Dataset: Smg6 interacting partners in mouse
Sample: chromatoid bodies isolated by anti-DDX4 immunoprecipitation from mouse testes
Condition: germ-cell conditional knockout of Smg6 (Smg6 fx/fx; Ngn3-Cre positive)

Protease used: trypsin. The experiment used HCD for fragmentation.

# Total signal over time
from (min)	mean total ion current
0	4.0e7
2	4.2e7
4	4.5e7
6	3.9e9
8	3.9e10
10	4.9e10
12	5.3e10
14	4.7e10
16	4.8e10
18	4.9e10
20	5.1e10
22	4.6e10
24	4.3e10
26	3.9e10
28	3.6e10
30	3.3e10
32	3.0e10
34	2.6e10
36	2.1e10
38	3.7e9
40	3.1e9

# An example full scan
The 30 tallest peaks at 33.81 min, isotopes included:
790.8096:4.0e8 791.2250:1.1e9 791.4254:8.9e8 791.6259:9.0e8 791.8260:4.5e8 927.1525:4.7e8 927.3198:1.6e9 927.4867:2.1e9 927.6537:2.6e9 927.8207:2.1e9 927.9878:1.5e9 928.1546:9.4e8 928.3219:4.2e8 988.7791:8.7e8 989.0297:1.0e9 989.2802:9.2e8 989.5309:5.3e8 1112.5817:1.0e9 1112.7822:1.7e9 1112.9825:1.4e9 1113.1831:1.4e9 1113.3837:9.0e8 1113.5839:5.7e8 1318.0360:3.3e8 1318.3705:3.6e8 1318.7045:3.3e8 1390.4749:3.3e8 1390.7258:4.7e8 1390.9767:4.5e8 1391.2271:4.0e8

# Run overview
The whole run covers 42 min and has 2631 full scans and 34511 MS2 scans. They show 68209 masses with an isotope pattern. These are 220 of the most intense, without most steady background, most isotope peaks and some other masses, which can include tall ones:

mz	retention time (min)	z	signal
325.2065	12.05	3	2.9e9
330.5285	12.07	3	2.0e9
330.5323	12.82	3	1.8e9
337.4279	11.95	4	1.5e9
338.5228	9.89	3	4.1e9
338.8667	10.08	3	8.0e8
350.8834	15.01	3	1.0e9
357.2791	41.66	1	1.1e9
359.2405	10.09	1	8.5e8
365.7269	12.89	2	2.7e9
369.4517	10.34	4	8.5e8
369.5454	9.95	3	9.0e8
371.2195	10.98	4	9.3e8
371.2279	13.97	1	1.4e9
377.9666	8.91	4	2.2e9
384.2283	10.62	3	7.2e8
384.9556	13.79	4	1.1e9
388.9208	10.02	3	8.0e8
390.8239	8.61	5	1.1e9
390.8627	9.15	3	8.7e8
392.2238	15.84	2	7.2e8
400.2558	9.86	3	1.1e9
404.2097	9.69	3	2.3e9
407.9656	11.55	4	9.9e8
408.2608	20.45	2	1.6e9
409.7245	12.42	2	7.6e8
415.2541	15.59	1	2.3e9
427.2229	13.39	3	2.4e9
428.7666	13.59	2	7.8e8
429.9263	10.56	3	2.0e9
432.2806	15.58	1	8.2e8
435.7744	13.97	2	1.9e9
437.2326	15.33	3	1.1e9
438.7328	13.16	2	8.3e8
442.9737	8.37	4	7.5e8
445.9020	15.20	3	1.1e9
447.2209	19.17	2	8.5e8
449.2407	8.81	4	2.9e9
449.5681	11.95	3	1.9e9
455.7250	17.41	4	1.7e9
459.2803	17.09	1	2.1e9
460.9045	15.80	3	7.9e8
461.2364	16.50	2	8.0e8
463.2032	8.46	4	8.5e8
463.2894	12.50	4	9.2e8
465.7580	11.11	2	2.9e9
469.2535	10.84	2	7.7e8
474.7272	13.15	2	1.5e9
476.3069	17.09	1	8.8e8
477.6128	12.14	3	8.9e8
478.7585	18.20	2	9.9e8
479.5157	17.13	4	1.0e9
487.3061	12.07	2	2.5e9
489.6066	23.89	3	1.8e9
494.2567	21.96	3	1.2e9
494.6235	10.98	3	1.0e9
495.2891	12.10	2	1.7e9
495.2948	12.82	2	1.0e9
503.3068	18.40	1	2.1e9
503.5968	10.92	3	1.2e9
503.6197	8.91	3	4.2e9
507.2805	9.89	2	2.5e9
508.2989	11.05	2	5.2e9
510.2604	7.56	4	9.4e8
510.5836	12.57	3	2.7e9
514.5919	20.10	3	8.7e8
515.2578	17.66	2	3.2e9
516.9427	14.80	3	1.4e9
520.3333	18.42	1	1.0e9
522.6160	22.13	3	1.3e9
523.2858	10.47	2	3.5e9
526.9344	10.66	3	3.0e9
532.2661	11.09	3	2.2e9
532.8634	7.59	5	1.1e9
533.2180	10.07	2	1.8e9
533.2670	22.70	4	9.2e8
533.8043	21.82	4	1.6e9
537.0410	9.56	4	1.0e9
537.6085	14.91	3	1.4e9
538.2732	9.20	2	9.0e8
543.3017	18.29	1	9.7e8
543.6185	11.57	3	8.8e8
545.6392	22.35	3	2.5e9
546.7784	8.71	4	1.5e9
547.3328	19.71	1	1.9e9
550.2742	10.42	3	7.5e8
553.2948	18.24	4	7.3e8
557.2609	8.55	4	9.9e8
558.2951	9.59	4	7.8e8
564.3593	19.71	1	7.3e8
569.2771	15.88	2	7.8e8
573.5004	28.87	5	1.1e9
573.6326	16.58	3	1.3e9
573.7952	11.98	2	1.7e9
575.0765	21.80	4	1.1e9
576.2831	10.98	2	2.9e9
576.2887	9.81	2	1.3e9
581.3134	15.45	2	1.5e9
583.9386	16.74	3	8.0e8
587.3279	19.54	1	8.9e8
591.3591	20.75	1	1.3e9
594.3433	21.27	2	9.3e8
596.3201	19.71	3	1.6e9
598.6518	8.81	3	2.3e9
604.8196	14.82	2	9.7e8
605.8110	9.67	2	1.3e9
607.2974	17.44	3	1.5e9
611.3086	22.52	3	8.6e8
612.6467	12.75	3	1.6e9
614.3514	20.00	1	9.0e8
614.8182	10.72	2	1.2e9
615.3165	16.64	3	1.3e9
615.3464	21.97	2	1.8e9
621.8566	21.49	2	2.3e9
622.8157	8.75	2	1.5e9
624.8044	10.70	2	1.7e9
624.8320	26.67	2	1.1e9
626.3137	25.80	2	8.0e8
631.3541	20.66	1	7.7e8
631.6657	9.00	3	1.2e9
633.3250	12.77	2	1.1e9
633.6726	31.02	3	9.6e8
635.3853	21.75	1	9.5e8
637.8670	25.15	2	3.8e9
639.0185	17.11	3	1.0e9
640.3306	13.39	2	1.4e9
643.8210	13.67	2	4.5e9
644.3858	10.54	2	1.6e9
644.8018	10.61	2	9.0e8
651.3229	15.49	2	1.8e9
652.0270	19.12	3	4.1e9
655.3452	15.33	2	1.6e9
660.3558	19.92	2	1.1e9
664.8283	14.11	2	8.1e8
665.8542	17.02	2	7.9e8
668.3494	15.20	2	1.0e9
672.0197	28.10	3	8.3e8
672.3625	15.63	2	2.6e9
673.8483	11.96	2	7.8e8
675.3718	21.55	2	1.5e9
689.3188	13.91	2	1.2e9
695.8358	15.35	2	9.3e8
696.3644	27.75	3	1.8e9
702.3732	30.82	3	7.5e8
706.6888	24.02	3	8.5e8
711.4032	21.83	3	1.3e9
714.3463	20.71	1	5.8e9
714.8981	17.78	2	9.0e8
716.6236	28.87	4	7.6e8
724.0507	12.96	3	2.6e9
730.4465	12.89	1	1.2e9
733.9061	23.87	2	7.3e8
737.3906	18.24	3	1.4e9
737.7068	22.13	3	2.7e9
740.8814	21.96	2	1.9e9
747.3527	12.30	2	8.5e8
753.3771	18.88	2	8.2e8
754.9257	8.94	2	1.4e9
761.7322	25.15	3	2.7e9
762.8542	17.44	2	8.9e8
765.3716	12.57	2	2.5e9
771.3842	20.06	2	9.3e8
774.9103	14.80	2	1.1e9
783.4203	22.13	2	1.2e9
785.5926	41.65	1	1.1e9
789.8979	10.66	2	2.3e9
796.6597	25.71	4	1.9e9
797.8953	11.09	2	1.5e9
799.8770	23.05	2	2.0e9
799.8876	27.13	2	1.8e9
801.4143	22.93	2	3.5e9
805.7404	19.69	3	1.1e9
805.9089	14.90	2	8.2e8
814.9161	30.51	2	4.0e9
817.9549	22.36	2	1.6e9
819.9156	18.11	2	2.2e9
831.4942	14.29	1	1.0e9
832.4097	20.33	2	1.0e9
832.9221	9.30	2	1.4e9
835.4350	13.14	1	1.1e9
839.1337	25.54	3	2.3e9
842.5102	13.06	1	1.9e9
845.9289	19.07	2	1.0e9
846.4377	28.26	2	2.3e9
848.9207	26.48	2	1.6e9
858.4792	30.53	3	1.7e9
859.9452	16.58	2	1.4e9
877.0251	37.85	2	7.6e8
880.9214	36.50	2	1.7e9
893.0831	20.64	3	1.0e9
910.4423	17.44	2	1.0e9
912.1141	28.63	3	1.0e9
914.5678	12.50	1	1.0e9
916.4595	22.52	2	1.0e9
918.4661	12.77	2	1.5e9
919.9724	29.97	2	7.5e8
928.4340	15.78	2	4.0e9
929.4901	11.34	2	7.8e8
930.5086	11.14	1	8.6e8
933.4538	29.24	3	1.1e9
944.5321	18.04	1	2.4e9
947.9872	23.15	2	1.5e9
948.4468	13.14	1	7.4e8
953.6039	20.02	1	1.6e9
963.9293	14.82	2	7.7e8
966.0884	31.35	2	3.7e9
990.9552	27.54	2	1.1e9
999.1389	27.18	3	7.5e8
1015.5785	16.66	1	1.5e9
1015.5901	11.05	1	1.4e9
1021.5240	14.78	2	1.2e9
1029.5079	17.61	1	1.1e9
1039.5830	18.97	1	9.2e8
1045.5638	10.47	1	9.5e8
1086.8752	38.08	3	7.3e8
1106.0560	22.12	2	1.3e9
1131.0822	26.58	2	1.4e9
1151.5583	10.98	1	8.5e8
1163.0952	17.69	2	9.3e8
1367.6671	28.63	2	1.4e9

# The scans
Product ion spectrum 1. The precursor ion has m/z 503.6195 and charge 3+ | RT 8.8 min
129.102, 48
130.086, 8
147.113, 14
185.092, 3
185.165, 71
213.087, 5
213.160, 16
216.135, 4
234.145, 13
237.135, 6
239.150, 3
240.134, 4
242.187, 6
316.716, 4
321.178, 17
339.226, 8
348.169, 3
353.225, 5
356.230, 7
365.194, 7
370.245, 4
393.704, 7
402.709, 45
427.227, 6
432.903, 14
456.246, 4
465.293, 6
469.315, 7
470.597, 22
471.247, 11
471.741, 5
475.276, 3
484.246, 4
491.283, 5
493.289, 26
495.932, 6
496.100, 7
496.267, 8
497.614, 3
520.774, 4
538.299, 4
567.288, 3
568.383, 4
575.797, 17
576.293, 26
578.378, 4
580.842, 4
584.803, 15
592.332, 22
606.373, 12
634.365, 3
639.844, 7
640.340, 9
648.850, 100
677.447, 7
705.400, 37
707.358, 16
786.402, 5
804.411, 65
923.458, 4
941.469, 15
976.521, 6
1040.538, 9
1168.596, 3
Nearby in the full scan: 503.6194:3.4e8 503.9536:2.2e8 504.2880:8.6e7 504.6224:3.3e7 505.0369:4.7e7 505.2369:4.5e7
Annotated peaks: 129.102 y(1)-H2O, 130.086 y(1)-NH3, 147.113 y(1), 185.092 int. PD-CO, 185.165 a(2), 213.087 int. PD, 213.160 b(2), 216.135 y(2)-H2O, 234.145 y(2), 237.135 int. VH, 242.187 int. LK, 321.178 y(3), 353.225 b(6) 2+, 356.230 int. KQV, 365.194 int. QVH, 370.245 int. LKQ, 393.704 y(8)-H2O 2+, 402.709 y(8) 2+, 432.903 y(12) 3+, 469.315 b(4), 470.597 y(13) 3+, 491.283 y(5), 493.289 int. KQVH, 497.614 parent-H2O 3+, 520.774 y(10) 2+, 538.299 b(10) 2+, 568.383 b(5), 575.797 y(11)-H2O 2+, 576.293 y(11)-NH3 2+, 584.803 y(11) 2+, 592.332 y(6), 639.844 y(12)-H2O 2+, 640.340 y(12)-NH3 2+, 648.850 y(12) 2+, 707.358 y(7), 786.402 y(8)-H2O, 804.411 y(8), 923.458 y(9)-H2O, 941.469 y(9), 1040.538 y(10), 1168.596 y(11)
Rank 1: VLKQVHPDTGISSK
Confidence in the match: 0.99

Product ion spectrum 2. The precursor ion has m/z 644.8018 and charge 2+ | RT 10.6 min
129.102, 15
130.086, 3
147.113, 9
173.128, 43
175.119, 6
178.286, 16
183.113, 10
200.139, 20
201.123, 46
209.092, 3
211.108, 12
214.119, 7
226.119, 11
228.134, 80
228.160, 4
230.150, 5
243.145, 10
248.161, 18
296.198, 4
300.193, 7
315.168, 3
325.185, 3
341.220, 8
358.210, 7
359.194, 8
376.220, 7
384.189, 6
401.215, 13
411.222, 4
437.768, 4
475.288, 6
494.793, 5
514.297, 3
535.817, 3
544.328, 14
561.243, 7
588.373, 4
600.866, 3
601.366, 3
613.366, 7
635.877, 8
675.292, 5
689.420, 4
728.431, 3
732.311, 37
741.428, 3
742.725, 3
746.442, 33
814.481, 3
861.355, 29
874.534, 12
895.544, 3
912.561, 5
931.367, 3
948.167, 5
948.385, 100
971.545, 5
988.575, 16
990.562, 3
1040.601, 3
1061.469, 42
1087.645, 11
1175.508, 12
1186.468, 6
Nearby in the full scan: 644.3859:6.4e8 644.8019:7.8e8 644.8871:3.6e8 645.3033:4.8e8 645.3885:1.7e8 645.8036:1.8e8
Annotated peaks: 175.119 y(1), 200.139 a(2), 211.108 b(2)-NH3, 228.134 b(2), 315.168 int. NIS, 341.220 b(3), 384.189 y(3)-NH3, 401.215 y(3), 411.222 b(4)-NH3, 561.243 y(4), 675.292 y(5), 732.311 y(6), 861.355 y(7), 931.367 y(8)-NH3, 948.385 y(8), 1061.469 y(9), 1175.508 y(10)
Rank 1: INISEGNC[Carbamidomethyl]PER
Confidence in the match: 0.99
Apparently also in the isolation window: SLVNKGTLVQTK (2+, m/z 644.39): 147.113 y(1), 201.123 b(2), 248.161 y(2), 300.193 b(3), 376.220 y(3), 475.288 y(4), 588.373 y(5), 689.420 y(6), 746.442 y(7), 874.534 y(8), 988.575 y(9), 1087.645 y(10)

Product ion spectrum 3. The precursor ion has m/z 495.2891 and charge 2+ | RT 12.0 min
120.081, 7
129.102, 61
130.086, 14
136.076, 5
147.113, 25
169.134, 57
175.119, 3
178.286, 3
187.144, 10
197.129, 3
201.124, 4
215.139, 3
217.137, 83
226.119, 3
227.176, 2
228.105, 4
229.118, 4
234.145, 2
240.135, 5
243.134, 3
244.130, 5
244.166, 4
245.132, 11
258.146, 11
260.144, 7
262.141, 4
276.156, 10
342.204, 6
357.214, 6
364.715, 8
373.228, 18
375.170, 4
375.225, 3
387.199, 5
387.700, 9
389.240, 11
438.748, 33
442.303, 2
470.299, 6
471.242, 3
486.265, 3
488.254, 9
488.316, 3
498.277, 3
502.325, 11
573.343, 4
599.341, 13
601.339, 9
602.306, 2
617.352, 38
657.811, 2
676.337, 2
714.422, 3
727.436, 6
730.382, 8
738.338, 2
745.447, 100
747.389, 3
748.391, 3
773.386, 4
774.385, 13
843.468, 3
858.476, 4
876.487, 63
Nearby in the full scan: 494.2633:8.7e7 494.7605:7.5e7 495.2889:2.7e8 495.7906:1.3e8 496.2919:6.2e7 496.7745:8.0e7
Annotated peaks: 129.102 y(1)-H2O, 130.086 y(1)-NH3, 147.113 y(1), 201.124 int. DI-CO, 215.139 int. LE-CO, 217.137 a(2), 227.176 int. IL, 229.118 int. DI, 243.134 int. LE, 244.130 int. KD, 245.132 b(2), 258.146 y(2)-H2O, 260.144 int. MK, 276.156 y(2), 342.204 int. DIL, 357.214 int. KDI, 364.715 y(6)-NH3 2+, 373.228 b(3), 375.170 int. MKD, 389.240 y(3), 438.748 y(7) 2+, 470.299 int. KDIL, 471.242 int. DILE, 488.254 b(4), 502.325 y(4), 573.343 a(5), 599.341 y(5)-H2O, 601.339 b(5), 617.352 y(5), 714.422 b(6), 727.436 y(6)-H2O, 745.447 y(6), 843.468 b(7), 858.476 y(7)-H2O, 876.487 y(7)
Rank 1: IMKDILEK
Confidence in the match: 0.99

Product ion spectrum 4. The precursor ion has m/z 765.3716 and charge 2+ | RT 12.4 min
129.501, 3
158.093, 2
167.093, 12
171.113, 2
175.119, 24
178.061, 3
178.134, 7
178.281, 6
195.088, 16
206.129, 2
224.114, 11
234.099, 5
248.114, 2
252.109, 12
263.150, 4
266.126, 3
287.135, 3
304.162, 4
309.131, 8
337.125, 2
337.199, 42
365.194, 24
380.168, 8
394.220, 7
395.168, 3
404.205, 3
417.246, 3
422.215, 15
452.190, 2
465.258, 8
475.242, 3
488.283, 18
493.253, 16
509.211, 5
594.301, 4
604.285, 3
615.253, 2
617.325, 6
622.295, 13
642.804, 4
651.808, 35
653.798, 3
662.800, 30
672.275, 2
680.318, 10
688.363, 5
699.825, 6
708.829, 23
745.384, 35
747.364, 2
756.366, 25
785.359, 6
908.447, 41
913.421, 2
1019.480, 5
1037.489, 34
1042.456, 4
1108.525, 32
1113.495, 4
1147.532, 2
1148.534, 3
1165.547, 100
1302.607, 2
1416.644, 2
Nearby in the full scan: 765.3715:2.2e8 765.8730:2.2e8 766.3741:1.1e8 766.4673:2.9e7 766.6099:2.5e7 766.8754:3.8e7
Annotated peaks: 158.093 y(1)-NH3, 167.093 int. GH-CO, 171.113 b(2), 175.119 y(1), 195.088 int. GH, 252.109 int. GGH, 266.126 int. HGA, 287.135 y(2)-NH3, 304.162 y(2), 309.131 int. GGHG, 337.199 a(4), 365.194 b(4), 394.220 a(5), 395.168 int. HGAE, 404.205 b(5)-H2O, 417.246 y(3), 422.215 b(5), 465.258 a(6), 475.242 b(6)-H2O, 488.283 y(4), 493.253 b(6), 594.301 a(7), 604.285 b(7)-H2O, 617.325 y(5), 622.295 b(7), 642.804 y(12)-H2O 2+, 651.808 y(12) 2+, 680.318 y(13) 2+, 688.363 y(6), 699.825 y(14)-H2O 2+, 708.829 y(14) 2+, 745.384 y(7), 756.366 parent-H2O 2+, 785.359 b(8), 908.447 y(8), 913.421 b(10), 1019.480 y(9)-H2O, 1037.489 y(9), 1042.456 b(11), 1108.525 y(10), 1113.495 b(12), 1147.532 y(11)-H2O, 1148.534 y(11)-H2O iso1, 1165.547 y(11), 1302.607 y(12), 1416.644 y(14)
Rank 1: IGGHGAEYGAEALER
Confidence in the match: 0.99

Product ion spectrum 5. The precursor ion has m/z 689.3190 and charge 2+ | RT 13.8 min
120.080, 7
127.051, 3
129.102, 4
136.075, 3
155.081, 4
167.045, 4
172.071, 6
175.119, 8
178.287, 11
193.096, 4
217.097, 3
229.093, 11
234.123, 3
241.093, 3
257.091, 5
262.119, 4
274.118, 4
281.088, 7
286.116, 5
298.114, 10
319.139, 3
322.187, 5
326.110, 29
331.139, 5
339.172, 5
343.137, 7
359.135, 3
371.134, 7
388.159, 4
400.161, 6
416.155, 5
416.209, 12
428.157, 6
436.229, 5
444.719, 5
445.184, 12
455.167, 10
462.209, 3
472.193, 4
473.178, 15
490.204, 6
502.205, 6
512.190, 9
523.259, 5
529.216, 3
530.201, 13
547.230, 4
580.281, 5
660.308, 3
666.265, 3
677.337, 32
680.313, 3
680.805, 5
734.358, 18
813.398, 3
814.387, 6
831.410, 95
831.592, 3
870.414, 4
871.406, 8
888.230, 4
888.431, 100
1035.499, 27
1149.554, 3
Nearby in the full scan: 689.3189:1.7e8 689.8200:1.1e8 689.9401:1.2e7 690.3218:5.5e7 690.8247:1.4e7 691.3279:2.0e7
Annotated peaks: 120.080 imm(F), 155.081 int. GP, 172.071 b(3), 175.119 y(1), 229.093 b(4), 234.123 int. NF-CO, 262.119 int. NF, 286.116 int. GGGN, 319.139 int. GNF, 322.187 y(2), 326.110 b(5)-NH3, 343.137 b(5), 416.209 y(8) 2+, 436.229 y(3), 444.719 y(9) 2+, 462.209 a(6), 472.193 b(6)-H2O, 473.178 b(6)-NH3, 490.204 b(6), 523.259 y(4), 529.216 b(7)-H2O, 530.201 b(7)-NH3, 547.230 b(7), 580.281 y(5), 660.308 y(6)-NH3, 677.337 y(6), 680.313 parent-H2O 2+, 680.805 parent-NH3 2+, 734.358 y(7), 813.398 y(8)-H2O, 814.387 y(8)-NH3, 831.410 y(8), 870.414 y(9)-H2O, 871.406 y(9)-NH3, 888.431 y(9), 1035.499 y(10)
Rank 1: GGGGNFGPGPGSNFR
Confidence in the match: 0.99

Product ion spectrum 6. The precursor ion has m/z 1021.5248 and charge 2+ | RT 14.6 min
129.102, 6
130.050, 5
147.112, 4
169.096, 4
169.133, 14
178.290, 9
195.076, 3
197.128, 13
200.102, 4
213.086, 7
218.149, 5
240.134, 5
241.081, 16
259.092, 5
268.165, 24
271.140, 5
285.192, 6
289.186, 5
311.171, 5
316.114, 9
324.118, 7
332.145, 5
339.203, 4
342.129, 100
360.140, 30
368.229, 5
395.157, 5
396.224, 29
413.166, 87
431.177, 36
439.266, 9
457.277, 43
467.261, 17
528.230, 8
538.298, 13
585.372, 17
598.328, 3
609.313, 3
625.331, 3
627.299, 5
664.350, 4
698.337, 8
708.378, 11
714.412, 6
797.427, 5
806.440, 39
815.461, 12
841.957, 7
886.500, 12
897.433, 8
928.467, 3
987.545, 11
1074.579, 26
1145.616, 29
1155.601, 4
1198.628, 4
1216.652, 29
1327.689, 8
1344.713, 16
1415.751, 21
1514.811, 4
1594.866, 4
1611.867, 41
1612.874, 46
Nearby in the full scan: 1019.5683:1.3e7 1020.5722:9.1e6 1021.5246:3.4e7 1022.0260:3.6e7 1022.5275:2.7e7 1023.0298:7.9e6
Annotated peaks: 129.102 y(1)-H2O, 130.050 b(1), 147.112 y(1), 169.096 int. AP, 169.133 int. PV-CO, 197.128 int. PV, 200.102 int. AQ, 218.149 y(2), 240.134 int. PAA, 241.081 b(2)-H2O, 259.092 b(2), 268.165 int. APV, 271.140 int. AQA, 289.186 y(3), 311.171 int. PAAA, 332.145 a(3), 339.203 int. APVA, 342.129 b(3)-H2O, 360.140 b(3), 368.229 int. KPAA, 396.224 int. PVAQ, 413.166 b(4)-H2O, 431.177 b(4), 457.277 y(5), 467.261 int. PVAQA, 528.230 b(5), 538.298 int. PVAQAA, 585.372 y(6), 627.299 b(6), 664.350 y(14)-NH3 2+, 698.337 b(7), 708.378 y(15) 2+, 714.412 y(7), 797.427 y(17)-H2O 2+, 806.440 y(17) 2+, 815.461 y(8), 841.957 y(18) 2+, 886.500 y(9), 897.433 b(9), 987.545 y(10), 1074.579 y(11), 1145.616 y(12), 1216.652 y(13), 1327.689 y(14)-NH3, 1344.713 y(14), 1415.751 y(15), 1514.811 y(16), 1611.867 y(17), 1612.874 y(17) iso1
Rank 1: [Acetyl]-SETAPVAQAASTATEKPAAAK
Confidence in the match: 0.99

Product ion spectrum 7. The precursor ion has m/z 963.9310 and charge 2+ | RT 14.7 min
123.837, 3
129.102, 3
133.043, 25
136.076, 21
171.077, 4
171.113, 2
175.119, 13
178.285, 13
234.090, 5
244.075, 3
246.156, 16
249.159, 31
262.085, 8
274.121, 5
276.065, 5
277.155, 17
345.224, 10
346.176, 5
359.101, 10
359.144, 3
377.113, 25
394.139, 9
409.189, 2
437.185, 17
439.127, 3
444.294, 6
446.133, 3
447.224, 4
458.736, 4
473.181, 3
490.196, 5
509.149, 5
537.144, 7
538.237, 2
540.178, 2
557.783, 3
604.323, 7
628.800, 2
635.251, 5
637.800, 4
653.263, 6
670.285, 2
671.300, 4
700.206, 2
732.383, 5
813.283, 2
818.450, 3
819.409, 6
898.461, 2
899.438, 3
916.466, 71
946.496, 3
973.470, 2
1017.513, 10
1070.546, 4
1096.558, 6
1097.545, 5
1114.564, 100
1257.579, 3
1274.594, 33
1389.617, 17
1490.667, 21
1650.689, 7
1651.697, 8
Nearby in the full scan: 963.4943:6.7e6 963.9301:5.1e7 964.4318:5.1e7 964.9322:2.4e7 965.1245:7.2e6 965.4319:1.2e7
Annotated peaks: 133.043 imm(C(cam)), 136.076 imm(Y), 171.113 int. VA, 175.119 y(1), 234.090 int. C[Carbamidomethyl]T-CO, 244.075 int. C[Carbamidomethyl]T-H2O, 246.156 y(2), 249.159 a(2), 262.085 int. C[Carbamidomethyl]T, 274.121 int. LC[Carbamidomethyl], 276.065 int. DC[Carbamidomethyl], 277.155 b(2), 345.224 y(3), 359.101 int. C[Carbamidomethyl]TD-H2O, 377.113 int. C[Carbamidomethyl]TD, 409.189 a(3), 437.185 b(3), 444.294 y(4), 458.736 y(8) 2+, 473.181 int. PSQC[Carbamidomethyl], 490.196 int. LC[Carbamidomethyl]TD, 537.144 int. C[Carbamidomethyl]TDC[Carbamidomethyl], 538.237 b(4), 557.783 y(10) 2+, 604.323 y(5), 628.800 y(11)-H2O 2+, 635.251 b(5)-H2O, 637.800 y(11) 2+, 653.263 b(5), 732.383 y(6), 813.283 b(6), 819.409 y(7), 898.461 y(8)-H2O, 899.438 y(8)-NH3, 916.466 y(8), 1017.513 y(9), 1096.558 y(10)-H2O, 1097.545 y(10)-NH3, 1114.564 y(10), 1257.579 y(11)-NH3, 1274.594 y(11), 1389.617 y(12), 1490.667 y(13), 1650.689 y(14), 1651.697 y(14) iso1
Rank 1: YLC[Carbamidomethyl]TDC[Carbamidomethyl]PTPSQC[Carbamidomethyl]VVAR
Confidence in the match: 0.99

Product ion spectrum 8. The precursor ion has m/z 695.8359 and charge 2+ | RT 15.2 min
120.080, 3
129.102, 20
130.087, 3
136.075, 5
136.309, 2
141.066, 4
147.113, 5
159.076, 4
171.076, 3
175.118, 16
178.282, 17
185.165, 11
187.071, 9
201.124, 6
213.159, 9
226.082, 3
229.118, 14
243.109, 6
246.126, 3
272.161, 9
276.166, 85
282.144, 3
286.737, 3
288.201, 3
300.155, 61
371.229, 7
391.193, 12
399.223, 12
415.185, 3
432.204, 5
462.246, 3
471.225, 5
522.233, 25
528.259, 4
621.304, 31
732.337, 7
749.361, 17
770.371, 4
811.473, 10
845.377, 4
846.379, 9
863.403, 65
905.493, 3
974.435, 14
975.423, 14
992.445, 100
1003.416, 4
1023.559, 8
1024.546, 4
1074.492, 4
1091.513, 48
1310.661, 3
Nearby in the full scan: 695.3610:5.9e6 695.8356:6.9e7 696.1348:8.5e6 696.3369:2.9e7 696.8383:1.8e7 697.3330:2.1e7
Annotated peaks: 159.076 a(2), 175.118 y(1), 185.165 int. IV-CO, 187.071 b(2), 201.124 int. DI-CO, 213.159 int. IV, 229.118 int. DI, 243.109 int. NQ, 272.161 a(3), 276.166 y(2), 282.144 b(3)-H2O, 300.155 b(3), 371.229 a(4), 391.193 y(3), 399.223 b(4), 432.204 y(7) 2+, 522.233 y(4), 621.304 y(5), 732.337 y(6)-NH3, 749.361 y(6), 770.371 b(7), 846.379 y(7)-NH3, 863.403 y(7), 974.435 y(8)-H2O, 975.423 y(8)-NH3, 992.445 y(8), 1074.492 y(9)-NH3, 1091.513 y(9)
Rank 1: ADIVENQVMDTR
Confidence in the match: 0.99

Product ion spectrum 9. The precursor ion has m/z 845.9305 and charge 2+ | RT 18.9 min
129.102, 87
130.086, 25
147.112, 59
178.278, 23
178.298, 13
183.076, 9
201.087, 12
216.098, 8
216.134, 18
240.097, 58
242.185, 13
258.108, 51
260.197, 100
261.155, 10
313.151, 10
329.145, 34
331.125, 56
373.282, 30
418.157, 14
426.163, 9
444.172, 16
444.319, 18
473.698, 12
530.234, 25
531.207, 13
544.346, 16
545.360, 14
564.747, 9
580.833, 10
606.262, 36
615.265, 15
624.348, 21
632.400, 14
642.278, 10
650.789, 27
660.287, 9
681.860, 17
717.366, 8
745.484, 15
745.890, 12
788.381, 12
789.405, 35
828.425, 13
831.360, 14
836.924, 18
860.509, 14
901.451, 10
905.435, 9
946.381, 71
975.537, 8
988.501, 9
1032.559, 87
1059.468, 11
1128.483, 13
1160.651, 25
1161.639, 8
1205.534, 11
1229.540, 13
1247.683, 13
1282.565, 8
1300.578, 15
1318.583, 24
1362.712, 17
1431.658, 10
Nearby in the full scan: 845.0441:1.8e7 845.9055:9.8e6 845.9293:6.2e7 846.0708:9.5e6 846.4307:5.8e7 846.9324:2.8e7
Annotated peaks: 129.102 y(1)-H2O, 130.086 y(1)-NH3, 147.112 y(1), 183.076 b(2)-H2O, 201.087 b(2), 216.098 int. SGA, 216.134 int. SK, 240.097 b(3)-H2O, 242.185 y(2)-H2O, 258.108 b(3), 260.197 y(2), 329.145 b(4), 331.125 int. SGAD, 373.282 y(3), 426.163 b(5)-H2O, 444.172 b(5), 444.319 y(4), 473.698 b(10) 2+, 530.234 b(11) 2+, 531.207 b(6), 545.360 y(5), 564.747 b(12)-H2O 2+, 580.833 y(11) 2+, 615.265 b(13)-H2O 2+, 624.348 y(12) 2+, 632.400 y(6), 642.278 b(7)-NH3, 650.789 b(14)-H2O 2+, 681.860 y(13) 2+, 745.484 y(7), 745.890 y(15) 2+, 789.405 y(16) 2+, 831.360 b(9), 836.924 parent-H2O 2+, 860.509 y(8), 946.381 b(10), 975.537 y(9), 1032.559 y(10), 1059.468 b(11), 1128.483 b(12)-H2O, 1160.651 y(11), 1229.540 b(13)-H2O, 1247.683 y(12), 1300.578 b(14)-H2O, 1318.583 b(14), 1362.712 y(13), 1431.658 b(15)
Rank 1: [Acetyl]-ASGADSKGDDLSTAILK
Confidence in the match: 0.99

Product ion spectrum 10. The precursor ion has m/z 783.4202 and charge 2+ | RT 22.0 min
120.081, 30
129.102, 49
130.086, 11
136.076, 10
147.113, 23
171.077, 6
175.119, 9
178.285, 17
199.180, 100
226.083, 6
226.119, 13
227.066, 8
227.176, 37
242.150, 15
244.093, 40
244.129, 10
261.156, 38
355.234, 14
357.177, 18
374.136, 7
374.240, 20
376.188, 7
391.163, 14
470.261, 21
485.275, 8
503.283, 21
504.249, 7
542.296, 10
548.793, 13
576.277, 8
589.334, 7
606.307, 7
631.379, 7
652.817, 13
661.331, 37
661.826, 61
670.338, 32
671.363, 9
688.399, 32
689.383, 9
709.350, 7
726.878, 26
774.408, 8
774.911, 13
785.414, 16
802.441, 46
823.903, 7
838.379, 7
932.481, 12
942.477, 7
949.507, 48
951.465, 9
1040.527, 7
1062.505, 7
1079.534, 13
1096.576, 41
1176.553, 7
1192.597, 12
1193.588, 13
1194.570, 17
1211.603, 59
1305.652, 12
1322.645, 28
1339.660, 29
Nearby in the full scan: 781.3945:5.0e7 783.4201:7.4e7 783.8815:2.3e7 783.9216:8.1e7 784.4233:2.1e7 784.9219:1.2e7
Annotated peaks: 120.081 imm(F), 129.102 y(1)-H2O, 130.086 y(1)-NH3, 147.113 y(1), 199.180 a(2), 227.176 b(2), 242.150 int. LQ, 244.093 int. QD, 244.129 y(2)-NH3, 261.156 y(2), 355.234 b(3), 357.177 int. LQD, 374.240 y(3), 391.163 int. QDF, 470.261 b(4), 485.275 y(4)-H2O, 503.283 y(4), 548.793 y(9) 2+, 606.307 y(10) 2+, 631.379 y(5), 661.331 y(11)-H2O 2+, 661.826 y(11)-NH3 2+, 670.338 y(11) 2+, 688.399 y(6), 726.878 y(12) 2+, 774.408 parent-H2O 2+, 774.911 parent-NH3 2+, 785.414 y(7)-NH3, 802.441 y(7), 932.481 y(8)-NH3, 949.507 y(8), 1096.576 y(9), 1192.597 b(10), 1193.588 y(10)-H2O, 1194.570 y(10)-NH3, 1211.603 y(10), 1322.645 y(11)-NH3, 1339.660 y(11)
Rank 1: LLQDFFNGKELNK
Confidence in the match: 0.99

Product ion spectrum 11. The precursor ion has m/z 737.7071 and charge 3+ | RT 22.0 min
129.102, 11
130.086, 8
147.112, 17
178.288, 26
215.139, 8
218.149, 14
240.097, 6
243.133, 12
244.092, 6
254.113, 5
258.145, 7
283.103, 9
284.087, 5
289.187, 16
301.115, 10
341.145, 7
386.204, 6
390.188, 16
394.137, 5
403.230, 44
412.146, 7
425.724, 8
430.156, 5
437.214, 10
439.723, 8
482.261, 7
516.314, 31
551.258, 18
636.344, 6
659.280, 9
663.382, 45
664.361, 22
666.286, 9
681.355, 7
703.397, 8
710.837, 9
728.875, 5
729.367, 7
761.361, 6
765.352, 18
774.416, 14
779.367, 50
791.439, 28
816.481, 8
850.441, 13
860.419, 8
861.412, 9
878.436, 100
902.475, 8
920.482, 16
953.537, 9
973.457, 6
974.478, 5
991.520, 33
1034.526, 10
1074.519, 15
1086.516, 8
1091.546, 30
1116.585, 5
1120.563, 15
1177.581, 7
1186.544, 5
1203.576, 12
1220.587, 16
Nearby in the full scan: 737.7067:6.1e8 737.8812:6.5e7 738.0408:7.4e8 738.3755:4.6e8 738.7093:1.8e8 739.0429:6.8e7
Annotated peaks: 129.102 y(1)-H2O, 130.086 y(1)-NH3, 147.112 y(1), 215.139 int. LE-CO, 218.149 y(2), 243.133 int. LE, 244.092 int. NE, 283.103 int. EGN-H2O, 289.187 y(3), 301.115 int. EGN, 386.204 y(4)-NH3, 390.188 b(7) 2+, 403.230 y(4), 430.156 int. EGNE, 437.214 b(4), 439.723 b(8) 2+, 516.314 y(5), 551.258 b(5), 663.382 y(6), 710.837 b(13) 2+, 761.361 b(7)-H2O, 774.416 y(7)-NH3, 779.367 b(7), 791.439 y(7), 850.441 a(8), 860.419 b(8)-H2O, 861.412 b(8)-NH3, 878.436 b(8), 902.475 y(8)-H2O, 920.482 y(8), 991.520 b(9), 1034.526 y(9), 1074.519 y(10)-NH3, 1091.546 y(10), 1120.563 b(10), 1177.581 b(11), 1220.587 y(11)
Rank 1: LGEHNIDVLEGNEQFINAAK
Confidence in the match: 0.99

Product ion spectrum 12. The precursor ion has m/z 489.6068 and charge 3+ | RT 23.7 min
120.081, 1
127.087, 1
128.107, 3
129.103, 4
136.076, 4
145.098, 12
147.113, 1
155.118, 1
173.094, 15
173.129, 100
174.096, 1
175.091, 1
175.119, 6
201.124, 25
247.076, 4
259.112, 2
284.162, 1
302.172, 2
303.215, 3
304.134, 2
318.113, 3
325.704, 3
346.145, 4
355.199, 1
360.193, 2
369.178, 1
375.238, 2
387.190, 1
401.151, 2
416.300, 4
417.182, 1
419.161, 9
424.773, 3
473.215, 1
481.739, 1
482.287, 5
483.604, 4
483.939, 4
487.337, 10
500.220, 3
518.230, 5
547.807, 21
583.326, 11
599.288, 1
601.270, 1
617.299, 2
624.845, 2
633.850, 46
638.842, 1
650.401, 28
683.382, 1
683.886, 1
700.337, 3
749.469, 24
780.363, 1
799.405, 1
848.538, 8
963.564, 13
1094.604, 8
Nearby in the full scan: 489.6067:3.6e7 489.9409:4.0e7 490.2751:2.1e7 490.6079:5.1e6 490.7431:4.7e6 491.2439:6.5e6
Annotated peaks: 136.076 imm(Y), 145.098 int. TA-CO, 173.094 int. TA, 173.129 a(2), 174.096 int. TA iso1, 175.119 y(1), 201.124 b(2), 247.076 int. MD, 284.162 b(3)-H2O, 302.172 b(3), 303.215 y(2), 304.134 int. TAM, 318.113 int. AMD, 325.704 y(5) 2+, 346.145 int. MDV, 355.199 b(4)-H2O, 375.238 y(6) 2+, 416.300 y(3), 417.182 int. AMDV, 419.161 int. TAMD, 424.773 y(7) 2+, 482.287 y(8) 2+, 483.604 parent-H2O 3+, 483.939 parent-H2O 3+ iso1, 487.337 y(4), 547.807 y(9) 2+, 583.326 y(10) 2+, 601.270 b(6)-H2O, 624.845 y(11)-H2O 2+, 633.850 y(11) 2+, 650.401 y(5), 683.382 y(12) 2+, 683.886 y(12) 2+ iso1, 700.337 b(7)-H2O, 749.469 y(6), 799.405 b(8)-H2O, 848.538 y(7), 963.564 y(8), 1094.604 y(9)
Rank 1: TVTAMDVVYALKR
Confidence in the match: 0.99

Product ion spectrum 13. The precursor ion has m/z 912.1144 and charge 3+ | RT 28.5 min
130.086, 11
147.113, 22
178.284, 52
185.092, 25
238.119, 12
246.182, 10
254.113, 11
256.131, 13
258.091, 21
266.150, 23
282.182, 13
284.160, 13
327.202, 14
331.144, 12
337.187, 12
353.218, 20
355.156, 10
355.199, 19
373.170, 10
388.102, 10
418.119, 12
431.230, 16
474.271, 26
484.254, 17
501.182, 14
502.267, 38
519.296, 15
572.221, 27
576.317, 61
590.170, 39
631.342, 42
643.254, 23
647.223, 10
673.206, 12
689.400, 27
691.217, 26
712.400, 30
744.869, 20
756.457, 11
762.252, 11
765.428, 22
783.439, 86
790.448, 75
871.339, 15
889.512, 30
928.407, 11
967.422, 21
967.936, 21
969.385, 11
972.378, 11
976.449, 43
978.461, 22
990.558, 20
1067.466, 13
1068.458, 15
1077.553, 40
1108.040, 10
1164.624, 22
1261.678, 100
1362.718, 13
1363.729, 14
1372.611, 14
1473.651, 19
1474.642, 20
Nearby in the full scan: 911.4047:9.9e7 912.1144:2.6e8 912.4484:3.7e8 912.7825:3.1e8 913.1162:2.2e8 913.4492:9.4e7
Annotated peaks: 130.086 y(1)-NH3, 147.113 y(1), 185.092 int. PS, 238.119 b(3)-H2O, 246.182 y(2), 256.131 b(3), 258.091 int. PC[Carbamidomethyl], 266.150 int. PSV-H2O, 282.182 int. PLA, 284.160 int. PSV, 327.202 a(4), 331.144 int. LGC[Carbamidomethyl], 337.187 b(4)-H2O, 355.199 b(4), 373.170 int. TPSS, 418.119 int. PC[Carbamidomethyl]C[Carbamidomethyl], 431.230 int. PSVF, 474.271 a(5), 484.254 b(5)-H2O, 502.267 b(5), 519.296 y(4), 576.317 y(5), 590.170 int. PC[Carbamidomethyl]C[Carbamidomethyl]GD, 631.342 y(12) 2+, 689.400 y(6), 691.217 int. PC[Carbamidomethyl]C[Carbamidomethyl]GDT, 712.400 b(7), 765.428 b(8)-H2O, 783.439 b(8), 790.448 y(7), 889.512 y(8), 967.936 y(18)-NH3 2+, 976.449 y(18) 2+, 990.558 y(9), 1108.040 y(21)-H2O 2+, 1164.624 y(11), 1261.678 y(12), 1362.718 y(13), 1363.729 y(13) iso1, 1372.611 b(13), 1473.651 b(14), 1474.642 b(14) iso1
Rank 1: APSVFPLAPC[Carbamidomethyl]C[Carbamidomethyl]GDTPSSTVTLGC[Carbamidomethyl]LVK
Confidence in the match: 0.99

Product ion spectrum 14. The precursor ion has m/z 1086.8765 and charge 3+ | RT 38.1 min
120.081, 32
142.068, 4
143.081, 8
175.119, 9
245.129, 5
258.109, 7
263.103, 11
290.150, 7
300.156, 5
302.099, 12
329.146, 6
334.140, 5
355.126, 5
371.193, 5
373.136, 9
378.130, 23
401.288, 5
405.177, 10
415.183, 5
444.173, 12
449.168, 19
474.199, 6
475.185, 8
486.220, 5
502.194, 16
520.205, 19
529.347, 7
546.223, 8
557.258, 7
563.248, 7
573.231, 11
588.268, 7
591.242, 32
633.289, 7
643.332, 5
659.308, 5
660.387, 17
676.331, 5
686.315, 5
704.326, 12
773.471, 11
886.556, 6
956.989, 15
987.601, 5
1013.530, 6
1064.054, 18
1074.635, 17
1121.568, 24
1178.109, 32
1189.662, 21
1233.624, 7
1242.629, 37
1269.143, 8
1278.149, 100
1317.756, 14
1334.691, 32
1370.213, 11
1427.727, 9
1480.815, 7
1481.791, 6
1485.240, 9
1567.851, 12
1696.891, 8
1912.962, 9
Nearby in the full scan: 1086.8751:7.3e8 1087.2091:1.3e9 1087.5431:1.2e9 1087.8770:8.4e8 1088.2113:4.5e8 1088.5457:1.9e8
Annotated peaks: 120.081 imm(F), 143.081 b(2), 175.119 y(1), 263.103 int. FD, 290.150 b(3), 300.156 int. DAI, 302.099 int. DDA, 334.140 int. AFD, 371.193 int. DAIA, 378.130 int. FDD, 401.288 y(3), 405.177 b(4), 415.183 int. DDAI, 449.168 int. AFDD, 502.194 b(5)-H2O, 520.205 b(5), 529.347 y(4), 563.248 a(6), 573.231 b(6)-H2O, 591.242 b(6), 660.387 y(5), 676.331 a(7), 686.315 b(7)-H2O, 704.326 b(7), 773.471 y(6), 886.556 y(7), 956.989 y(16) 2+, 987.601 y(8), 1013.530 y(17) 2+, 1064.054 y(18) 2+, 1074.635 y(9), 1121.568 y(19) 2+, 1178.109 y(20) 2+, 1189.662 y(10), 1233.624 y(21)-H2O 2+, 1242.629 y(21) 2+, 1269.143 y(22)-H2O 2+, 1278.149 y(22) 2+, 1317.756 y(11), 1334.691 y(23) 2+, 1370.213 y(24) 2+, 1427.727 y(25) 2+, 1480.815 y(12), 1485.240 y(26) 2+, 1567.851 y(13), 1696.891 y(14), 1912.962 y(16)
Rank 1: AAFDDAIAELDTLSEESYKDSTLIMQLLR
Confidence in the match: 0.99

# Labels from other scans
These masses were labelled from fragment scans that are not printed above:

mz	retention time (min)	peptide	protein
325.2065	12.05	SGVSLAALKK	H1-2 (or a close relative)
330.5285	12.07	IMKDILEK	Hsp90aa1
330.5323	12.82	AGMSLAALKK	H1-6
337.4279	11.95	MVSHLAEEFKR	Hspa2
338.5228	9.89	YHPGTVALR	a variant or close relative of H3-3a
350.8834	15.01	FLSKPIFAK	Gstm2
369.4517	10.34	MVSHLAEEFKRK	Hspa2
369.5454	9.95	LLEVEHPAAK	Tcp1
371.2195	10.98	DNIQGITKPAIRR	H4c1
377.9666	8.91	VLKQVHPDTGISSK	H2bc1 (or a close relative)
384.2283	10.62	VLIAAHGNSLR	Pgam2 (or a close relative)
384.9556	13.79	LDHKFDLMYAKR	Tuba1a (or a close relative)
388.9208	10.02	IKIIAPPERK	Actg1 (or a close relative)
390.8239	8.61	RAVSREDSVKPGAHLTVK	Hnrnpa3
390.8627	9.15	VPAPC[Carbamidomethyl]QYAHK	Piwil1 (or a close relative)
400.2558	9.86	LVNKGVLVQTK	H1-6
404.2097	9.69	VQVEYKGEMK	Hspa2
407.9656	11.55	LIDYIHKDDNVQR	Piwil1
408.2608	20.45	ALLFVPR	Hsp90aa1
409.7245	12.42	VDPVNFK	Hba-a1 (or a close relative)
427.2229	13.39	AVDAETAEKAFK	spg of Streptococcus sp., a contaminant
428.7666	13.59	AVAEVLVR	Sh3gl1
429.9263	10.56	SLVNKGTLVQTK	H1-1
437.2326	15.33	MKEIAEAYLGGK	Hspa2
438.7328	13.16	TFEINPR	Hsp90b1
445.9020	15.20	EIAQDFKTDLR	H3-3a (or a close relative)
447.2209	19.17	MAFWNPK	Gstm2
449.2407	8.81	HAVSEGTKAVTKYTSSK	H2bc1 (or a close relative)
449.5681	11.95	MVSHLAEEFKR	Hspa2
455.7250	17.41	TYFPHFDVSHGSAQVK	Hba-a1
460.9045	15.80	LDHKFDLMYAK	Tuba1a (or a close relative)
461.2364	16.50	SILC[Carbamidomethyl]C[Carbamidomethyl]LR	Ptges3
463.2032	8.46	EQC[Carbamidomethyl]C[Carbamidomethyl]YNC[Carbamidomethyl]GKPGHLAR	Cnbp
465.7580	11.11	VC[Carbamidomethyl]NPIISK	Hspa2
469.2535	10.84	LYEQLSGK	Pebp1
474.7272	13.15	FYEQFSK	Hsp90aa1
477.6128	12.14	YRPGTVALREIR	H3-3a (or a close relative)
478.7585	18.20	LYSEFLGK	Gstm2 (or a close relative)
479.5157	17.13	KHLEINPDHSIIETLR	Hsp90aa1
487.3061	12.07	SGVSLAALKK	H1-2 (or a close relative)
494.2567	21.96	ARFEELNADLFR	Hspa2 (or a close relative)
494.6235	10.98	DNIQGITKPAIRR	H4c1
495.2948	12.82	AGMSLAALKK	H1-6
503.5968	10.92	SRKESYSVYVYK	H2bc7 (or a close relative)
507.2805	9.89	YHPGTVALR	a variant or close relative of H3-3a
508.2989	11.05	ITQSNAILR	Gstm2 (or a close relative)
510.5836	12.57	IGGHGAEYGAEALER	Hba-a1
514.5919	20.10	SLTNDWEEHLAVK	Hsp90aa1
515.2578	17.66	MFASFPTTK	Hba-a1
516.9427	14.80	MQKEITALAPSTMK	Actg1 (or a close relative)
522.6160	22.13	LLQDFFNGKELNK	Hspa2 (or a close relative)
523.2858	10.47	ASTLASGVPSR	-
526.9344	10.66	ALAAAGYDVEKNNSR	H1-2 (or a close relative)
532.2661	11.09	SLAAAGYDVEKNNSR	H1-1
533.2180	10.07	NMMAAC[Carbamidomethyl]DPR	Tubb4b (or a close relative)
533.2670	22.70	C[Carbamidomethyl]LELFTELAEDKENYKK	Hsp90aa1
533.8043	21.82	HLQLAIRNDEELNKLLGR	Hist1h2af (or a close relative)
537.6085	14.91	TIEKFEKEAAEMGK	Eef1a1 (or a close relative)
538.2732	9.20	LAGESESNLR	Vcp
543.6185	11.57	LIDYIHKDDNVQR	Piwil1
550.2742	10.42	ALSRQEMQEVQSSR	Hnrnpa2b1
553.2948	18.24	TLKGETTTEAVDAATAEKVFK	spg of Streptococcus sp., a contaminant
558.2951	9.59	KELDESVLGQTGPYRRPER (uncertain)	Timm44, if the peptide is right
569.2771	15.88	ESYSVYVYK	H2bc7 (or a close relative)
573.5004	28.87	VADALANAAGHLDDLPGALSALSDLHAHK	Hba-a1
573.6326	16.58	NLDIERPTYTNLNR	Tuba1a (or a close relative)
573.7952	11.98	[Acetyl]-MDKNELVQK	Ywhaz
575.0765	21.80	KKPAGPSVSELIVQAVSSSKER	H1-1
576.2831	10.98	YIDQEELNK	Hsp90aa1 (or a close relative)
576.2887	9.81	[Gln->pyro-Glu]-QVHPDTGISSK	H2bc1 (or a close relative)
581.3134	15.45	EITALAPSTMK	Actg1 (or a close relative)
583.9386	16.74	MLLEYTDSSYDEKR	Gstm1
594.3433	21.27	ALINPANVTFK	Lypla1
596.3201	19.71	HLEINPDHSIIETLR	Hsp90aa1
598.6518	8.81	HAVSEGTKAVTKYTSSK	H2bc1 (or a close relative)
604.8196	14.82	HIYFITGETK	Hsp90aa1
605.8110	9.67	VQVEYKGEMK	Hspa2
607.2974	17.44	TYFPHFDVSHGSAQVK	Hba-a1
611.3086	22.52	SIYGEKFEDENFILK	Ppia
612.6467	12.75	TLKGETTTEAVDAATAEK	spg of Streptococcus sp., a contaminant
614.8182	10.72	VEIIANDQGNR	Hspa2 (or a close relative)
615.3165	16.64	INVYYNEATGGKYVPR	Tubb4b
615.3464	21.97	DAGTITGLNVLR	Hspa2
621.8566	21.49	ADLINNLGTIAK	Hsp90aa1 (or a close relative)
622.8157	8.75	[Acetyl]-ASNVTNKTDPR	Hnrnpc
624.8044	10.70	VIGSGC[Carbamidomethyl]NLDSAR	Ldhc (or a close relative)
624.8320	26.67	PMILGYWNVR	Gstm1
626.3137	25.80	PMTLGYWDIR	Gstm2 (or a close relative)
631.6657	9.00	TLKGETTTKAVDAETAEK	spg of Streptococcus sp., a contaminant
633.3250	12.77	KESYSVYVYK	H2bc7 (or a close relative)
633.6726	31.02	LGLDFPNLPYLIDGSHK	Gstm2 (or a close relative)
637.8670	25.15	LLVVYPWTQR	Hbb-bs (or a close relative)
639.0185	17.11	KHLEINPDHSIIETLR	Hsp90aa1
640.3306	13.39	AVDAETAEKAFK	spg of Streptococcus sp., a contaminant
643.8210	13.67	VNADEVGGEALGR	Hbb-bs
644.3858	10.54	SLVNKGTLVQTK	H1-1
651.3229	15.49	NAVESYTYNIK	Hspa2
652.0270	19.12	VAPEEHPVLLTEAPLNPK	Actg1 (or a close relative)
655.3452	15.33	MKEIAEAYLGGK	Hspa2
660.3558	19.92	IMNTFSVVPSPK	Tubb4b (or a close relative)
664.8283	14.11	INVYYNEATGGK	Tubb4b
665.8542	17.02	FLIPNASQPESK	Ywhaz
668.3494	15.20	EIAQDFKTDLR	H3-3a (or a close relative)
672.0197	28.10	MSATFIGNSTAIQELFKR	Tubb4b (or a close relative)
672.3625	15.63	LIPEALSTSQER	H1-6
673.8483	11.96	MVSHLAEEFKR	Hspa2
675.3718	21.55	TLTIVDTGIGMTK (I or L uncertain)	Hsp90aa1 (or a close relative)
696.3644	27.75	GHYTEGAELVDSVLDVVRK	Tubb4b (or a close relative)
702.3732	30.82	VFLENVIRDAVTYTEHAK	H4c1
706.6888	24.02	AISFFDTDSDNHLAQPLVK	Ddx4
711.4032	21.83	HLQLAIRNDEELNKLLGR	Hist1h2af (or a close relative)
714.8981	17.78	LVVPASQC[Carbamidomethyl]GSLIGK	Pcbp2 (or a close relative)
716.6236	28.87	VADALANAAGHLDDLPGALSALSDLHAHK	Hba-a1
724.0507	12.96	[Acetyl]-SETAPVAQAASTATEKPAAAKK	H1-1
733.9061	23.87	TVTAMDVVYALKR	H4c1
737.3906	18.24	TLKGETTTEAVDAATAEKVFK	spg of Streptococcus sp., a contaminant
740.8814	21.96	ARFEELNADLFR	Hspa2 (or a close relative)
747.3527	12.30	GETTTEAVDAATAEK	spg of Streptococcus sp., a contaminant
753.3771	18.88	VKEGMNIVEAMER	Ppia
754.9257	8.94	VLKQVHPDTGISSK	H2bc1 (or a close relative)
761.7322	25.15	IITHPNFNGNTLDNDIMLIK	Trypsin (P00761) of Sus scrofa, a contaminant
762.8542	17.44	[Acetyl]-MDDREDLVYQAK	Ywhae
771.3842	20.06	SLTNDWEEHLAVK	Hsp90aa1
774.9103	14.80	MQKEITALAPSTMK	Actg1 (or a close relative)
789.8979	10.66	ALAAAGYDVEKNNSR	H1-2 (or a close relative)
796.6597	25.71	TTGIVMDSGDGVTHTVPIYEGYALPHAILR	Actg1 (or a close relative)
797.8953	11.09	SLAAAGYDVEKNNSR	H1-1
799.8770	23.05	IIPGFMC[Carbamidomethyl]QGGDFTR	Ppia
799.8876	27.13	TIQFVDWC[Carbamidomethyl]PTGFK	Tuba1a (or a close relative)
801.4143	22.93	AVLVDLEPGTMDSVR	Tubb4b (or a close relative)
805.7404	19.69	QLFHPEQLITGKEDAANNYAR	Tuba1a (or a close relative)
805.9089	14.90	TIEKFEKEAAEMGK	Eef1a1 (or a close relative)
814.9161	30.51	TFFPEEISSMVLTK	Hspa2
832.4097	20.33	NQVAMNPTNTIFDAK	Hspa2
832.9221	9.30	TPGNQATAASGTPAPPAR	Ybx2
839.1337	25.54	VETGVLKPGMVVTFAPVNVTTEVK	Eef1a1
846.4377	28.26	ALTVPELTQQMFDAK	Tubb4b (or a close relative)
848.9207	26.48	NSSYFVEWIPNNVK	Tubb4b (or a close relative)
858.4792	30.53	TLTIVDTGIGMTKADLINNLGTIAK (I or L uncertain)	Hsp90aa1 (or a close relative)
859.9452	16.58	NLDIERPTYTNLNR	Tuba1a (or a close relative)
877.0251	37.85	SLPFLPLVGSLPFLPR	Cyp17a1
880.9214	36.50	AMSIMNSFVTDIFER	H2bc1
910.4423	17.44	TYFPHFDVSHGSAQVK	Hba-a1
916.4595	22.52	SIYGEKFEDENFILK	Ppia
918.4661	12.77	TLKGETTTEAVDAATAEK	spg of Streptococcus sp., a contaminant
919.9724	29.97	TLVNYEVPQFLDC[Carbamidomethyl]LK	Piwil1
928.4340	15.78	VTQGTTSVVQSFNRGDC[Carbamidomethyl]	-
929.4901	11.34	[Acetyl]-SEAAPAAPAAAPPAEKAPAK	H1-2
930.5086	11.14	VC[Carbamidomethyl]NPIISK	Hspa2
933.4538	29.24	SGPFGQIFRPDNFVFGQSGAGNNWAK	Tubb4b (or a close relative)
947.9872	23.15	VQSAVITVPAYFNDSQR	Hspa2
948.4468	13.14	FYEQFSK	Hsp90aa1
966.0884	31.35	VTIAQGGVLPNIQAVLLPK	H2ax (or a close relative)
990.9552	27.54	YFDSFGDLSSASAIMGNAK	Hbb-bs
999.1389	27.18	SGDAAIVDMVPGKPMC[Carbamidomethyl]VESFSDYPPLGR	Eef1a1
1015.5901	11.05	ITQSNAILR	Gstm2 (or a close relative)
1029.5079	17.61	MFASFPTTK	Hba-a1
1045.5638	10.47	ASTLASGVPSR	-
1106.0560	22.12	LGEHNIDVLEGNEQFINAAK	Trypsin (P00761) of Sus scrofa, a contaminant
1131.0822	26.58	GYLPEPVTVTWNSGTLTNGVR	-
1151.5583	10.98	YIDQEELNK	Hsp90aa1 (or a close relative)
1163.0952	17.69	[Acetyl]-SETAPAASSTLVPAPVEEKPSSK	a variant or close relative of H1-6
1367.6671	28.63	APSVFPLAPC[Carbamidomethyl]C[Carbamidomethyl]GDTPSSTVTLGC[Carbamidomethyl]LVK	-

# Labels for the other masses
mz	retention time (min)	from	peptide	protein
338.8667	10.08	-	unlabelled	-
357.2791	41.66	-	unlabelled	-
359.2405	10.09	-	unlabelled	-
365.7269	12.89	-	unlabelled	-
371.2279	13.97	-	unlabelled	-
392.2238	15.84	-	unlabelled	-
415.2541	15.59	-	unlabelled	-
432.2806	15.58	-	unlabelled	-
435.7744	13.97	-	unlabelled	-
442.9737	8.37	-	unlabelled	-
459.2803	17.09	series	likely an ethoxylated polymer, one of a series 44.026 Da apart in neutral mass	-
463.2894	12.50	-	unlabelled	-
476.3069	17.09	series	likely an ethoxylated polymer, one of a series 44.026 Da apart in neutral mass	-
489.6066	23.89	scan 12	TVTAMDVVYALKR	H4c1
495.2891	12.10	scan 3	IMKDILEK	Hsp90aa1
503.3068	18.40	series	likely an ethoxylated polymer, one of a series 44.026 Da apart in neutral mass	-
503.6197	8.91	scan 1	VLKQVHPDTGISSK	H2bc1 (or a close relative)
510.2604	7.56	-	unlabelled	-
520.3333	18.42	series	likely an ethoxylated polymer, one of a series 44.026 Da apart in neutral mass	-
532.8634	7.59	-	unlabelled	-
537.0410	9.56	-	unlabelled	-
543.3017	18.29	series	likely an ethoxylated polymer, one of a series 44.026 Da apart in neutral mass	-
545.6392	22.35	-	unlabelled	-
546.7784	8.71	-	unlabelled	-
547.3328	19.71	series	likely an ethoxylated polymer, one of a series 44.026 Da apart in neutral mass	-
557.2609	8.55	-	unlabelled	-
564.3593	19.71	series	likely an ethoxylated polymer, one of a series 44.026 Da apart in neutral mass	-
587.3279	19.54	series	likely an ethoxylated polymer, one of a series 44.026 Da apart in neutral mass	-
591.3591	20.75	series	likely an ethoxylated polymer, one of a series 44.026 Da apart in neutral mass	-
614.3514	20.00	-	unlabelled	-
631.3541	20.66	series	likely an ethoxylated polymer, one of a series 44.026 Da apart in neutral mass	-
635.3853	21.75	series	likely an ethoxylated polymer, one of a series 44.026 Da apart in neutral mass	-
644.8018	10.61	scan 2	INISEGNC[Carbamidomethyl]PER	Pcbp1 (or a close relative)
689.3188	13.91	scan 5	GGGGNFGPGPGSNFR	Hnrnpa2b1
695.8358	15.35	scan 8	ADIVENQVMDTR	Gstm1
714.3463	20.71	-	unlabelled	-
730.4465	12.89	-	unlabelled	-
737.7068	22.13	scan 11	LGEHNIDVLEGNEQFINAAK	Trypsin (P00761) of Sus scrofa, a contaminant
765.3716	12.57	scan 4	IGGHGAEYGAEALER	Hba-a1
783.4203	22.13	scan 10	LLQDFFNGKELNK	Hspa2 (or a close relative)
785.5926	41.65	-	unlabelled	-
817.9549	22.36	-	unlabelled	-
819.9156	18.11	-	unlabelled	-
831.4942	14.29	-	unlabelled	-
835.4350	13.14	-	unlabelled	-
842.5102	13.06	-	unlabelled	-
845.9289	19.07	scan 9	[Acetyl]-ASGADSKGDDLSTAILK	Vcp
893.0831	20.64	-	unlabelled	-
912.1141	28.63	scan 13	APSVFPLAPC[Carbamidomethyl]C[Carbamidomethyl]GDTPSSTVTLGC[Carbamidomethyl]LVK	-
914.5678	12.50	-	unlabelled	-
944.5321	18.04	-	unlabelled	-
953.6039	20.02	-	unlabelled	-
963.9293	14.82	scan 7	YLC[Carbamidomethyl]TDC[Carbamidomethyl]PTPSQC[Carbamidomethyl]VVAR	Piwil1
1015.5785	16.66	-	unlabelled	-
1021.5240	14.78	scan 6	[Acetyl]-SETAPVAQAASTATEKPAAAK	H1-1
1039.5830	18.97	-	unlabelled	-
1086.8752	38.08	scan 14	AAFDDAIAELDTLSEESYKDSTLIMQLLR	Ywhae

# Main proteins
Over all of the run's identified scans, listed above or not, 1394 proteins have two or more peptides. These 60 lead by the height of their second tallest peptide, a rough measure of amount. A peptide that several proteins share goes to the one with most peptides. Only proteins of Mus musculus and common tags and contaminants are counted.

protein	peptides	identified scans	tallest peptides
Histone H2B type 1-A (H2bc1, P70696)	23	65	9.4e9 4.2e9 2.9e9
Actin, cytoplasmic 2 (Actg1, P63260)	39	188	5.4e9 4.1e9 2.9e9
Histone H3.3 (H3-3a, P84244) (or a close relative)	19	48	8.1e9 4.1e9 2.2e9
Heat shock-related 70 kDa protein 2 (Hspa2, P17156)	66	246	4.4e9 4.0e9 2.9e9
Beta-globin (Hbb-bs, A8DUK4)	21	67	4.5e9 3.8e9 1.3e9
Histone H2AX (H2ax, P27661)	14	34	8.7e9 3.7e9 4.4e8
Heat shock protein HSP 90-alpha (Hsp90aa1, P07901)	71	362	3.7e9 2.9e9 2.3e9
Histone H1.2 (H1-2, P15864)	22	46	3.0e9 2.9e9 7.8e8
Alpha globin 1 (Hba-a1, Q91VB8)	17	45	3.2e9 2.7e9 1.7e9
Trypsin (P00761, Sus scrofa), a common contaminant	8	26	6.8e9 2.7e9 2.7e9
Elongation factor 1-alpha 1 (Eef1a1, P10126)	37	142	3.1e9 2.4e9 2.3e9
Tubulin beta-4B chain (Tubb4b, P68372)	40	191	3.5e9 2.3e9 1.8e9
Histone H1.1 (H1-1, P43275)	18	39	2.6e9 2.2e9 2.0e9
Tubulin alpha-1A chain (Tuba1a, P68369) (or a close relative)	34	145	2.4e9 1.8e9 1.7e9
Histone H1t (H1-6, Q07133)	8	16	2.6e9 1.8e9 1.1e9
Immunoglobulin G-binding protein G (spg, P06654, Streptococcus sp.), a common contaminant	18	48	2.4e9 1.6e9 1.4e9
Histone H4 (H4c1, P62806)	16	33	1.8e9 1.5e9 1.0e9
Peptidyl-prolyl cis-trans isomerase A (Ppia, P17742)	17	50	2.0e9 1.3e9 1.0e9
Heterogeneous nuclear ribonucleoproteins A2/B1 (Hnrnpa2b1, O88569)	30	84	1.2e9 1.2e9 9.5e8
Histone H2B type 1-F/J/L (H2bc7, P10853) (or a close relative)	7	19	5.1e9 1.2e9 1.1e9
Endoplasmin (Hsp90b1, P08113)	52	152	1.2e9 1.1e9 9.5e8
Glutathione S-transferase Mu 1 (Gstm1, P10649)	23	57	1.7e9 1.1e9 9.3e8
Glutathione S-transferase Mu 2 (Gstm2, P15626)	34	66	5.2e9 1.0e9 9.9e8
14-3-3 protein zeta/delta (Ywhaz, P63101)	22	44	1.7e9 1.0e9 7.9e8
Transitional endoplasmic reticulum ATPase (Vcp, Q01853)	68	135	1.0e9 9.0e8 5.9e8
Tubulin alpha-3 chain (Tuba3a, P05214)	11	22	2.9e9 8.9e8 5.3e8
Piwi-like protein 1 (Piwil1, Q9JMB7)	76	144	9.9e8 8.7e8 7.7e8
14-3-3 protein epsilon (Ywhae, P62259)	16	46	8.9e8 7.3e8 7.0e8
ATP-dependent RNA helicase DDX4 (Ddx4, Q61496)	51	93	8.5e8 7.0e8 6.6e8
Phosphatidylethanolamine-binding protein 1 (Pebp1, P70296)	14	30	7.7e8 6.7e8 5.8e8
Poly(rC)-binding protein 1 (Pcbp1, P60335)	18	49	9.0e8 6.6e8 6.3e8
Endoplasmic reticulum chaperone BiP (Hspa5, P20029)	42	87	1.0e9 6.5e8 5.1e8
L-lactate dehydrogenase C chain (Ldhc, P00342)	30	55	1.7e9 6.5e8 5.8e8
Glyceraldehyde-3-phosphate dehydrogenase (Gapdh, P16858)	20	45	6.2e8 5.7e8 3.6e8
T-complex protein 1 subunit gamma (Cct3, P80318)	34	57	5.9e8 5.6e8 4.4e8
Heterogeneous nuclear ribonucleoprotein M (Hnrnpm, Q9D0E1)	34	54	5.9e8 5.6e8 5.3e8
Heterogeneous nuclear ribonucleoprotein A3 (Hnrnpa3, Q8BG05)	25	54	1.1e9 5.6e8 5.0e8
Fatty acid-binding protein 9 (Fabp9, O08716)	13	20	6.2e8 5.6e8 4.1e8
Phosphoglycerate mutase 2 (Pgam2, O70250)	11	19	7.2e8 5.6e8 3.5e8
Peroxiredoxin-1 (Prdx1, P35700)	19	35	9.2e8 5.5e8 4.5e8
Solute carrier family 2, facilitated glucose transporter member 3 (Slc2a3, P32037)	7	11	5.6e8 5.5e8 4.5e8
Polyadenylate-binding protein 1 (Pabpc1, P29341)	47	76	6.2e8 5.1e8 4.9e8
Betaine--homocysteine S-methyltransferase 1 (Bhmt, O35490)	26	50	5.6e8 5.1e8 3.5e8
GTP-binding nuclear protein Ran (Ran, P62827)	14	27	8.1e8 5.0e8 4.6e8
Steroid 17-alpha-hydroxylase/17,20 lyase (Cyp17a1, P27786)	25	37	7.6e8 4.9e8 1.5e8
Heat shock 70 kDa protein 4L (Hspa4l, P48722)	56	105	5.0e8 4.8e8 4.5e8
Heterogeneous nuclear ribonucleoprotein U (Hnrnpu, Q8VEK3)	42	92	6.1e8 4.6e8 4.6e8
T-complex protein 1 subunit theta (Cct8, P42932)	32	48	5.1e8 4.5e8 3.8e8
KH domain-containing, RNA-binding, signal transduction-associated protein 1 (Khdrbs1, Q60749)	9	16	5.5e8 4.5e8 1.1e8
T-complex protein 1 subunit eta (Cct7, P80313)	33	54	4.8e8 4.4e8 2.8e8
Heterogeneous nuclear ribonucleoprotein L (Hnrnpl, Q8R081)	30	50	5.9e8 4.4e8 3.3e8
Heat shock cognate 71 kDa protein (Hspa8, P63017)	23	52	4.3e8 4.2e8 3.9e8
Y-box-binding protein 2 (Ybx2, Q9Z2C8)	23	52	1.4e9 4.2e8 3.8e8
Aldo-keto reductase family 1 member B1 (Akr1b1, P45376)	16	28	4.4e8 4.1e8 3.7e8
Profilin-1 (Pfn1, P62962)	11	24	5.5e8 4.1e8 3.3e8
Serine/arginine-rich splicing factor 3 (Srsf3, P84104)	6	11	4.5e8 4.1e8 1.8e8
Hypoxia up-regulated protein 1 (Hyou1, Q9JKR6)	43	75	4.5e8 4.0e8 2.7e8
Histone H2A.V (H2az2, Q3THW5) (or a close relative)	7	24	5.7e8 4.0e8 1.5e8
Heterogeneous nuclear ribonucleoprotein K (Hnrnpk, P61979)	28	70	5.4e8 3.9e8 3.7e8
Vimentin (Vim, P20152)	33	53	4.8e8 3.9e8 3.0e8